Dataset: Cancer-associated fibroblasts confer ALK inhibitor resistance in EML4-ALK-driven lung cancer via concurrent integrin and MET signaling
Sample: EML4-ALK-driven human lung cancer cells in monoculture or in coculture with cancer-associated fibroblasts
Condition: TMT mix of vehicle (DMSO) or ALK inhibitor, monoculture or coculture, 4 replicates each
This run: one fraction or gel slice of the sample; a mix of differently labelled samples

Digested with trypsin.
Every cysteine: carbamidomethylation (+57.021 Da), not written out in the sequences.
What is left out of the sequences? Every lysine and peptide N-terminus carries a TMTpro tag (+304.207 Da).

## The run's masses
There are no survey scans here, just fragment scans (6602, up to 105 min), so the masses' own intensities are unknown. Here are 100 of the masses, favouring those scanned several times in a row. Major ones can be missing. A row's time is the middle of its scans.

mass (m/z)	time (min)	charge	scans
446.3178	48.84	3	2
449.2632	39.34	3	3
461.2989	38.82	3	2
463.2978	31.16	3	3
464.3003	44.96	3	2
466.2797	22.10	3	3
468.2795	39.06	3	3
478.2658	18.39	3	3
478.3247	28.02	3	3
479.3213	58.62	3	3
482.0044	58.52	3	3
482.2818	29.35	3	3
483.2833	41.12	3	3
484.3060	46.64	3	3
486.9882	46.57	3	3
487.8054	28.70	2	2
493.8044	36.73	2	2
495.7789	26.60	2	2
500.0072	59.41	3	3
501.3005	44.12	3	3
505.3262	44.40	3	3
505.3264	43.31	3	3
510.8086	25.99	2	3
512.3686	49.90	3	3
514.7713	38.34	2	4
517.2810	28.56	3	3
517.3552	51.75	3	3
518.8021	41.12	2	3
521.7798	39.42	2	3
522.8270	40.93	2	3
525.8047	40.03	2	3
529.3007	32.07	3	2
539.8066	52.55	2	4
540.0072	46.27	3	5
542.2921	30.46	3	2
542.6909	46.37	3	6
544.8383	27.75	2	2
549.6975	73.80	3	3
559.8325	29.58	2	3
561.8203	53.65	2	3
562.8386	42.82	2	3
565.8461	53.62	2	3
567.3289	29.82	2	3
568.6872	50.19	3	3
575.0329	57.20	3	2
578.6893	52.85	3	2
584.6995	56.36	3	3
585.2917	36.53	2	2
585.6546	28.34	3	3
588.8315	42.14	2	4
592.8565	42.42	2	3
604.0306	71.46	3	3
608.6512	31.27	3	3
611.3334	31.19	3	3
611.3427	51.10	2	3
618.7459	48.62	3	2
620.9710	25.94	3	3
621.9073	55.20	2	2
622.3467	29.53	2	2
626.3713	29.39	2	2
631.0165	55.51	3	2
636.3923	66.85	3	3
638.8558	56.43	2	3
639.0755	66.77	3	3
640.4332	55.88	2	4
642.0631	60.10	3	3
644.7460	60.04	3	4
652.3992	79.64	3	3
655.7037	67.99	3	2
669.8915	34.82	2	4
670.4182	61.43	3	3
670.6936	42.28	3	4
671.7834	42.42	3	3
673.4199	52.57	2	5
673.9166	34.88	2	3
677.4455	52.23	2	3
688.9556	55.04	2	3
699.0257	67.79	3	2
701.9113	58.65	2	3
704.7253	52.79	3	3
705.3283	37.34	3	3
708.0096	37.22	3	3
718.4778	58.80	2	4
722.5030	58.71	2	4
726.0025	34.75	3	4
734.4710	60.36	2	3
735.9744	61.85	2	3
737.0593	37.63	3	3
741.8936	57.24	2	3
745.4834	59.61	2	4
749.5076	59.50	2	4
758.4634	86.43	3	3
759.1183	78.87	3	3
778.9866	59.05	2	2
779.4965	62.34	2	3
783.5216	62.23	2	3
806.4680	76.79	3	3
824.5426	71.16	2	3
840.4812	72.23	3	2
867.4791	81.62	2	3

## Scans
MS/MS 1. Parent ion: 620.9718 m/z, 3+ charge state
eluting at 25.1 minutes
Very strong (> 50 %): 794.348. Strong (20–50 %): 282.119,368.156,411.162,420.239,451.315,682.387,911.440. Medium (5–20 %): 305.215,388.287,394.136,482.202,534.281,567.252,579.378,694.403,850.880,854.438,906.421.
Peak labels: y1 +K (451.315), y3 +AC (682.387), y5 +GD (854.438), y7²⁺ +GR (534.281), b1 +D (420.239), b5 (794.348), tag ion (305.215)
Potential peptides: {"DSDGDGRGDACK": "90%"}

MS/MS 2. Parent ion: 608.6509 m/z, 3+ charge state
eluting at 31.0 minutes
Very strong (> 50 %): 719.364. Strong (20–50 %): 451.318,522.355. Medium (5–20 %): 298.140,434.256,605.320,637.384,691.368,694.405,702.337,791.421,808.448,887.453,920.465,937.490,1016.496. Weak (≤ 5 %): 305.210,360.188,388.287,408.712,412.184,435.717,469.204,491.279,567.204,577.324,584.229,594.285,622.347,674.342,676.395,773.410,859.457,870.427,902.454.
Peak labels: y1 +K (451.318), y2 +A (522.355), y3 +D (637.384), y4 +G (694.405), y5 +N (808.448), y6 +E (937.490), b1 +E (434.256), b2 +G (491.279), b3 +N (605.320), b4 +N (719.364), b6 +PA (887.453), b7 +E (1016.496), y4-H2O (676.395), y5-NH3 (791.421), y6-NH3 (920.465), b4-NH3 (702.337), b6-NH3 (870.427), a3 (577.324), a4 (691.368), a6 (859.457), PAE internal (298.140), NPAE internal (412.184), PAENG internal (469.204), PAENGD internal (584.229)
Potential peptides: {"EGNNPAENGDAK": "99%"}

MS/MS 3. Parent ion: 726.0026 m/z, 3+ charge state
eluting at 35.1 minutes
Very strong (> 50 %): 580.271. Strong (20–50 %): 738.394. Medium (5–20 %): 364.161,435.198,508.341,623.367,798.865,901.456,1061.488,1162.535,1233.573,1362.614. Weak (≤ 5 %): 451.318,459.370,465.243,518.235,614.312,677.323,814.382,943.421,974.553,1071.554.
Peak labels: y1 +K (451.318), y2 +G (508.341), y3 +D (623.367), y4 +D (738.394), y5 +Y (901.456), y6 +C (1061.488), y7 +T (1162.535), y8 +A (1233.573), y9 +E (1362.614), y11²⁺ +PH (798.865), b1 +C (465.243), b2 +D (580.271), b3 +P (677.323), b4 +H (814.382), b5 +E (943.421), PHE internal (364.161), PHEA internal (435.198)
Potential peptides: {"CDPHEATCYDDGK": "99%"}

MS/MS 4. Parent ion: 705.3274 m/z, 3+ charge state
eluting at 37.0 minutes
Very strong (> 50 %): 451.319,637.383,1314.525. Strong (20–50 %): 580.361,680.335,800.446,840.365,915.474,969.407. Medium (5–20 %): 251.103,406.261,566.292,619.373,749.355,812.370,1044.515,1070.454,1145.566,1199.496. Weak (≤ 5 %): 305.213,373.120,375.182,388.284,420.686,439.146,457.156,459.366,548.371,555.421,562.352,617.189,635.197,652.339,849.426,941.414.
Peak labels: y1 +K (451.319), y2 +E (580.361), y3 +G (637.383), y4 +Y (800.446), y5 +D (915.474), y6 +E (1044.515), y7 +T (1145.566), b1 +T (406.261), b2 +C (566.292), b3 +N (680.335), b4 +C (840.365), b5 +E (969.407), b6 +T (1070.454), b7 +E (1199.496), b8 +D (1314.525), y2-H2O (562.352), y3-H2O (619.373), a3 (652.339), a4 (812.370), a5 (941.414), tag ion (305.213)
Potential peptides: {"TCNCETEDYGEK": "99%"}

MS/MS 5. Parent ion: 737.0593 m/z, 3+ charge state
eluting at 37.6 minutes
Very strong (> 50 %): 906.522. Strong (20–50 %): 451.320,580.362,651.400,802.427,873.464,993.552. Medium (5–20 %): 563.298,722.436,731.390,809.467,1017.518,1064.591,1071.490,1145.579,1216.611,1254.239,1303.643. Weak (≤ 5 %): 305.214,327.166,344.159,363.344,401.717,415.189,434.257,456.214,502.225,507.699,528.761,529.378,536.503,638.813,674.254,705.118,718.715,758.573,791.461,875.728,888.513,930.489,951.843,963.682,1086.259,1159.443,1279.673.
Peak labels: y1 +K (451.320), y2 +E (580.362), y3 +A (651.400), y4 +A (722.436), y5 +S (809.467), y6 +P (906.522), y7 +S (993.552), y8 +A (1064.591), y11 +SGA (1279.673), b1 +E (434.257), b2 +E (563.298), b4 +PA (731.390), b5 +A (802.427), b6 +A (873.464), b7 +G (930.489), b8 +S (1017.518), b10 +GA (1145.579), b11 +A (1216.611), b12 +S (1303.643), y5-H2O (791.461), y6-H2O (888.513), AASP internal (327.166), tag ion (305.214)
Potential peptides: {"EEPAAAGSGAASPSAAEK": "99%"}

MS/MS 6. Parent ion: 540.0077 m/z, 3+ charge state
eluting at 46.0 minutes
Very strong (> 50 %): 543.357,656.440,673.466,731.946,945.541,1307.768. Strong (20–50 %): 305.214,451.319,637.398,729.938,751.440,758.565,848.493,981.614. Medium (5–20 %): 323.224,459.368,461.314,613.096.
Peak labels: y1 +K (451.319), y2 +W (637.398), y3 +N (751.440), y4 +P (848.493), y5 +P (945.541), b1 +R (461.314), b3 +VL (673.466), b6 +PPN (981.614), b2-NH3 (543.357), b3-NH3 (656.440), tag ion (305.214)
Potential peptides: {"RVLPPNWK": "99%"}

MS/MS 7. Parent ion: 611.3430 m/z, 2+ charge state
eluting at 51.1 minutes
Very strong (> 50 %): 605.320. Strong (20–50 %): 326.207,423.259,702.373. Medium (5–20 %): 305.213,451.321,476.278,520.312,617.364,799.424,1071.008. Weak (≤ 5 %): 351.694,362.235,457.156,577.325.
Peak labels: y3 +PPL (326.207), y4 +P (423.259), y5 +P (520.312), y6 +P (617.364), b1 +G (362.235), b2 +N (476.278), b3 +E (605.320), b4 +P (702.373), b5 +P (799.424), a3 (577.325), tag ion (305.213)
Potential peptides: {"GNEPPPPPL": "99%"}

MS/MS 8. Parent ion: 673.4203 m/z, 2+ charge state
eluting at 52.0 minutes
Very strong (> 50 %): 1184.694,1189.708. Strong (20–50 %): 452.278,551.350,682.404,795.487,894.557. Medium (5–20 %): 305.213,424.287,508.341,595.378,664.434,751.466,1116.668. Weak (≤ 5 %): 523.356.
Peak labels: y2 +GK (508.341), y3 +S (595.378), y4 +S (682.404), y5 +L (795.487), y6 +V (894.557), b1 +F (452.278), b2 +V (551.350), b3 +L (664.434), b4 +S (751.466), a1 (424.287), a2 (523.356), tag ion (305.213)
Potential peptides: {"FVLSSGK": "99%"}

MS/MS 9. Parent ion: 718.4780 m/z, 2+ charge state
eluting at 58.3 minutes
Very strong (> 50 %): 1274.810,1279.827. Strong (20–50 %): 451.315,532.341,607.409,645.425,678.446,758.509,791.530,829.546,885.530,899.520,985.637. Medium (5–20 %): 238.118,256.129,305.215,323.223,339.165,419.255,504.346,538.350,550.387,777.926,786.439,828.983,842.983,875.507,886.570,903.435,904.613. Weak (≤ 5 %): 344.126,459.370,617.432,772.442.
Peak labels: y1 +K (451.315), y2 +V (550.387), y3 +G (607.409), y4 +A (678.446), y5 +L (791.530), y6 +I (904.613), b1 +N (419.255), b2 +L (532.341), b3 +I (645.425), b4 +L (758.509), b5 +A (829.546), b6 +G (886.570), b7 +V (985.637), a2 (504.346), a3 (617.432), tag ion (305.215)
Potential peptides: {"NLILAGVK": "99%"}

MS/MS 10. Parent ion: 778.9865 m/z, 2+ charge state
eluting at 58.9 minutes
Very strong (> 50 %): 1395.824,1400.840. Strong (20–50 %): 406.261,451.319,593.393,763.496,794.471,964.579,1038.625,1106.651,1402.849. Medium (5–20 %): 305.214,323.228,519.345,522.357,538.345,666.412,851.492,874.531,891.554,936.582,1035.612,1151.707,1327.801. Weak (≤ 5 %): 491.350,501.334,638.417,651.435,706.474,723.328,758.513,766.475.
Peak labels: y1 +K (451.319), y2 +A (522.357), y3 +A (593.393), y4 +I (706.474), y5 +G (763.496), y6 +Q (891.554), y7 +F (1038.625), y8 +I (1151.707), b1 +T (406.261), b2 +I (519.345), b3 +F (666.412), b4 +Q (794.471), b5 +G (851.492), b6 +I (964.579), b7 +A (1035.612), b8 +A (1106.651), y6-NH3 (874.531), b2-H2O (501.334), a2 (491.350), a3 (638.417), a4 (766.475), a6 (936.582), tag ion (305.214)
Potential peptides: {"TIFQGIAAK": "99%"}

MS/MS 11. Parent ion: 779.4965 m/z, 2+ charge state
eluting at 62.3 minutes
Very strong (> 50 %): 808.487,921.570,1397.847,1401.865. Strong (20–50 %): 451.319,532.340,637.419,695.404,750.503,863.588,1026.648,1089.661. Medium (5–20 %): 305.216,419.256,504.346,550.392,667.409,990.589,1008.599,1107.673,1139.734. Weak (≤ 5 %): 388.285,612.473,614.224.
Peak labels: y1 +K (451.319), y2 +V (550.392), y3 +S (637.419), y4 +I (750.503), y5 +I (863.588), y6 +Y (1026.648), y7 +L (1139.734), b1 +N (419.256), b2 +L (532.340), b3 +Y (695.404), b4 +I (808.487), b5 +I (921.570), b6 +S (1008.599), b7 +V (1107.673), b6-H2O (990.589), b7-H2O (1089.661), a2 (504.346), a3 (667.409), tag ion (305.216)
Potential peptides: {"NLYIISVK": "99%"}

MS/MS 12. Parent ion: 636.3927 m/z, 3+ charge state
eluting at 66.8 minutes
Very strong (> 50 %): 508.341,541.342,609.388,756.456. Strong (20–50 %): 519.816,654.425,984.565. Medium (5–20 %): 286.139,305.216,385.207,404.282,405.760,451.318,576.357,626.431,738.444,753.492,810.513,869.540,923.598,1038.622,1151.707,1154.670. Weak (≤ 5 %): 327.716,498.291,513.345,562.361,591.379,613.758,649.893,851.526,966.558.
Peak labels: y1 +K (451.318), y2 +G (508.341), y3 +T (609.388), y4 +F (756.456), y5 +I (869.540), y6 +D (984.565), y8 +GI (1154.670), b1 +V (404.282), b2 +H (541.342), b3 +L (654.425), b3²⁺ (327.716), b4 +V (753.492), b5 +G (810.513), b5²⁺ (405.760), b6 +I (923.598), b7 +D (1038.622), b7²⁺ (519.816), b8 +I (1151.707), b8²⁺ (576.357), b9²⁺ +F (649.893), y3-H2O (591.379), y4-H2O (738.444), y5-H2O (851.526), y6-H2O (966.558), a2 (513.345), a3 (626.431), GID internal (286.139), VGID internal (385.207), tag ion (305.216)
Potential peptides: {"VHLVGIDIFTGK": "99%"}

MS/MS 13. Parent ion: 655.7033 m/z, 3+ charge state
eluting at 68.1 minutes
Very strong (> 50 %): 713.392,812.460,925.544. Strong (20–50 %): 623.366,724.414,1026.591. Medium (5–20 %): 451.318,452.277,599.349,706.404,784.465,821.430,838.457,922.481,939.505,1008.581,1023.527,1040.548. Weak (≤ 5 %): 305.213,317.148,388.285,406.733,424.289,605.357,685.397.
Peak labels: y1 +K (451.318), y3 +DG (623.366), y4 +T (724.414), y5 +N (838.457), y6 +T (939.505), y7 +T (1040.548), b1 +F (452.277), b2 +F (599.349), b3 +N (713.392), b4 +V (812.460), b5 +L (925.544), b6 +T (1026.591), y3-H2O (605.357), y4-H2O (706.404), y5-NH3 (821.430), y6-NH3 (922.481), y7-NH3 (1023.527), b6-H2O (1008.581), a1 (424.289), a3 (685.397), a4 (784.465), tag ion (305.213)
Potential peptides: {"FFNVLTTNTDGK": "99%"}

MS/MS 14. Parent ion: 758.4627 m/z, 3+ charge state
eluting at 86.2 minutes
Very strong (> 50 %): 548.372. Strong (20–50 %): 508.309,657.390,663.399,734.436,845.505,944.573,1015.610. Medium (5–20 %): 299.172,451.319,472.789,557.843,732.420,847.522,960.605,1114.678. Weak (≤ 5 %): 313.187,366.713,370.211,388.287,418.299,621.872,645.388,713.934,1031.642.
Peak labels: y1 +K (451.319), y2 +P (548.372), y3 +D (663.399), y4 +A (734.436), y5 +I (847.522), y6 +I (960.605), y7 +A (1031.642), b1 +I (418.299), b4 +NEA (732.420), b5 +I (845.505), b6 +V (944.573), b7 +A (1015.610), b8 +V (1114.678), y3-H2O (645.388), AVQ internal (299.172), QAI internal (313.187), AVQA internal (370.211)
Potential peptides: {"INEAIVAVQAIIADPK": "99%"}

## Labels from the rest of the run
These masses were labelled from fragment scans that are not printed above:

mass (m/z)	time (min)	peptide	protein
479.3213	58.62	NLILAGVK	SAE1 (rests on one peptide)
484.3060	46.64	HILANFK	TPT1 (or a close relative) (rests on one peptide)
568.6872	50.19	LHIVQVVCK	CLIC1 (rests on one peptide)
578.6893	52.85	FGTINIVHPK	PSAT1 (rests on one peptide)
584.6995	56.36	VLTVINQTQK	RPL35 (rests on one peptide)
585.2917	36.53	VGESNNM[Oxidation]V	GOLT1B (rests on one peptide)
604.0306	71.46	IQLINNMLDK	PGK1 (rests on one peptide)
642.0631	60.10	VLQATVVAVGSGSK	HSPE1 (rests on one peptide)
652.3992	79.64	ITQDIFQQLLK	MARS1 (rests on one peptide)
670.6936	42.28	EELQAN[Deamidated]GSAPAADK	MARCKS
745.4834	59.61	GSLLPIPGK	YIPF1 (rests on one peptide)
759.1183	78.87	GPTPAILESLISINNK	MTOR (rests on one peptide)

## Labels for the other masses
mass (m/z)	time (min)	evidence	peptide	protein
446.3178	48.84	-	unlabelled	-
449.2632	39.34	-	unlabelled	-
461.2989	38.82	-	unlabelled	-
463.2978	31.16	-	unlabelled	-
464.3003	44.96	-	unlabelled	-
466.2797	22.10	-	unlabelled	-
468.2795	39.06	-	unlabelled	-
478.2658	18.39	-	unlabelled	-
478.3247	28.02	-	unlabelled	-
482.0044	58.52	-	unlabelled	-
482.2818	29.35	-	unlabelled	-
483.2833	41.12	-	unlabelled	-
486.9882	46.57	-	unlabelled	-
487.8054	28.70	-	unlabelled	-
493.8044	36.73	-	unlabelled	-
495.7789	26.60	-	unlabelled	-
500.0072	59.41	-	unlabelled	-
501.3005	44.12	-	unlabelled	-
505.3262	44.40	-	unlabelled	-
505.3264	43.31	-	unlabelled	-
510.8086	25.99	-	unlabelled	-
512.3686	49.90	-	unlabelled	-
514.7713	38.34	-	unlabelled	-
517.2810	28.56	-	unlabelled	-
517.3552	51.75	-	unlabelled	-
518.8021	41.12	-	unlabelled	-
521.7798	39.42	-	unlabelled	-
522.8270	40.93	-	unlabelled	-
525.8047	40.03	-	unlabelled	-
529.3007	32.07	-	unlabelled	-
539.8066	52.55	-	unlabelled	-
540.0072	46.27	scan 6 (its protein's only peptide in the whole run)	RVLPPNWK	RPS13 (rests on one peptide)
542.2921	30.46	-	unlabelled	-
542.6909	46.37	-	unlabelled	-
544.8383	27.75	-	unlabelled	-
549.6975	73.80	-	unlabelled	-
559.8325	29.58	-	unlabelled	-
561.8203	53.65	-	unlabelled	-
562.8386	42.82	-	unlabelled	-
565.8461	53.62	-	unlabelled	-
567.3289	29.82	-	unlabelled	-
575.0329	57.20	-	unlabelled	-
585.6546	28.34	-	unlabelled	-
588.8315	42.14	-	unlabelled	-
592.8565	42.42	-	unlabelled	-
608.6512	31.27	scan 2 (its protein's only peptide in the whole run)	EGNNPAENGDAK	HMGN2 (rests on one peptide)
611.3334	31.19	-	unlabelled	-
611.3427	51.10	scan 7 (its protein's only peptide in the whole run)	GNEPPPPPL	KCMF1 (rests on one peptide)
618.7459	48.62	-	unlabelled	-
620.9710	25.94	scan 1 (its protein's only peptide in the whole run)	DSDGDGRGDACK	THBS1 (rests on one peptide)
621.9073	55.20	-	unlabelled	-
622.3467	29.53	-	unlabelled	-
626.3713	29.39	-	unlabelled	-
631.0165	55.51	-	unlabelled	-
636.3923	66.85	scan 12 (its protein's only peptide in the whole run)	VHLVGIDIFTGK	EIF5A (or a close relative) (rests on one peptide)
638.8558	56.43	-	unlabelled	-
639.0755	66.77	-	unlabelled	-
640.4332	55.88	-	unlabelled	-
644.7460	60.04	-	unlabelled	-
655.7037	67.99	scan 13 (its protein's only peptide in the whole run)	FFNVLTTNTDGK	GGH (rests on one peptide)
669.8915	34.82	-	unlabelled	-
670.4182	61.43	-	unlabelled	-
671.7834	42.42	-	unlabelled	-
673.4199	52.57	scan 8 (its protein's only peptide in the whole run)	FVLSSGK	CALR (rests on one peptide)
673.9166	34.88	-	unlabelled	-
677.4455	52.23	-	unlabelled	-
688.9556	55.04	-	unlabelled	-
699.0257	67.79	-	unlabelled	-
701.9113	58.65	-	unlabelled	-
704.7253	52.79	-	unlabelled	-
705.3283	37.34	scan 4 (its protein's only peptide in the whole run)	TCNCETEDYGEK	HNRNPU (rests on one peptide)
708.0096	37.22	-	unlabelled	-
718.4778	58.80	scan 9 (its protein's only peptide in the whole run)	NLILAGVK	SAE1 (rests on one peptide)
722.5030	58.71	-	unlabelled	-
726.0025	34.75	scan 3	CDPHEATCYDDGK	FN1
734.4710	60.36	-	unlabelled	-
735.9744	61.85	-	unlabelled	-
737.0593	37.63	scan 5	EEPAAAGSGAASPSAAEK	MARCKS
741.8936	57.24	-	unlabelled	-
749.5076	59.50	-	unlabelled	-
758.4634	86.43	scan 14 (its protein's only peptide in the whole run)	INEAIVAVQAIIADPK	RTRAF (rests on one peptide)
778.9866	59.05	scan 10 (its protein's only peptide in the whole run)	TIFQGIAAK	PGD (rests on one peptide)
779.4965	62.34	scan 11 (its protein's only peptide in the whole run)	NLYIISVK	RPL23 (rests on one peptide)
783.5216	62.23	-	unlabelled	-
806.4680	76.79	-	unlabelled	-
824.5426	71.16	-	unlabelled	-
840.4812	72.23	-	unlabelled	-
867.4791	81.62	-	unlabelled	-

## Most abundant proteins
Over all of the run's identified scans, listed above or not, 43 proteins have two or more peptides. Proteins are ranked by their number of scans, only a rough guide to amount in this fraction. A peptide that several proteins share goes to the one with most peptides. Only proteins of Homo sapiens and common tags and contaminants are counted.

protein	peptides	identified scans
Myristoylated alanine-rich C-kinase substrate (MARCKS, P29966)	3	8
Ribosomal L1 domain-containing protein 1 (RSL1D1, O76021)	3	7
NAD(P) transhydrogenase, mitochondrial (NNT, Q13423)	3	6
Tyrosine--tRNA ligase, cytoplasmic (YARS1, P54577)	4	5
Myoferlin (MYOF, Q9NZM1)	3	5
Non-selective voltage-gated ion channel VDAC1 (VDAC1, P21796)	2	5
Small ribosomal subunit protein RACK1 (RACK1, P63244)	2	5
TAR DNA-binding protein 43 (TARDBP, Q13148)	2	5
Hypoxia up-regulated protein 1 (HYOU1, Q9Y4L1)	2	5
Dystonin (DST, Q03001)	4	4
26S proteasome non-ATPase regulatory subunit 1 (PSMD1, Q99460)	3	4
Ubiquitin-ribosomal protein eL40 fusion protein (UBA52, P62987) (or a close relative)	2	4
Aconitate hydratase, mitochondrial (ACO2, Q99798)	2	4
Fibronectin (FN1, P02751)	2	4
Cytoskeleton-associated protein 5 (CKAP5, Q14008)	3	3
Microtubule-actin cross-linking factor 1, isoforms 1/2/3/4/5 (MACF1, Q9UPN3)	3	3
Amino acid transporter heavy chain SLC3A2 (SLC3A2, P08195)	2	3
Tyrosine-protein kinase BAZ1B (BAZ1B, Q9UIG0)	2	3
Aldo-keto reductase family 1 member B1 (AKR1B1, P15121)	2	3
Cytoplasmic dynein 1 heavy chain 1 (DYNC1H1, Q14204)	2	3
Cysteine and glycine-rich protein 1 (CSRP1, P21291)	2	3
Probable ATP-dependent RNA helicase DDX27 (DDX27, Q96GQ7)	2	3
CTP synthase 1 (CTPS1, P17812)	2	3
Nuclear migration protein nudC (NUDC, Q9Y266)	2	3
H/ACA ribonucleoprotein complex subunit DKC1 (DKC1, O60832)	2	2
Translocation protein SEC63 homolog (SEC63, Q9UGP8)	2	2
Structural maintenance of chromosomes flexible hinge domain-containing protein 1 (SMCHD1, A6NHR9)	2	2
Band 4.1-like protein 2 (EPB41L2, O43491)	2	2
Heat shock cognate 71 kDa protein (HSPA8, P11142)	2	2
GMP synthase [glutamine-hydrolyzing] (GMPS, P49915)	2	2
Tropomyosin beta chain (TPM2, P07951) (or a close relative)	2	2
Thyroid receptor-interacting protein 11 (TRIP11, Q15643)	2	2
DNA repair protein RAD50 (RAD50, Q92878)	2	2
Nucleoprotein TPR (TPR, P12270)	2	2
CD109 antigen (CD109, Q6YHK3)	2	2
Eukaryotic translation initiation factor 4 gamma 3 (EIF4G3, O43432)	2	2
Myosin-9 (MYH9, P35579)	2	2
Nuclear pore complex protein Nup133 (NUP133, Q8WUM0)	2	2
Dynamin-1-like protein (DNM1L, O00429)	2	2
Elongation factor 2 (EEF2, P13639)	2	2
Protein flightless-1 homolog (FLII, Q13045)	2	2
Bcl-2-associated transcription factor 1 (BCLAF1, Q9NYF8)	2	2
Alpha-2-macroglobulin (A2M, Q7SIH1, Bos taurus), a common contaminant	2	2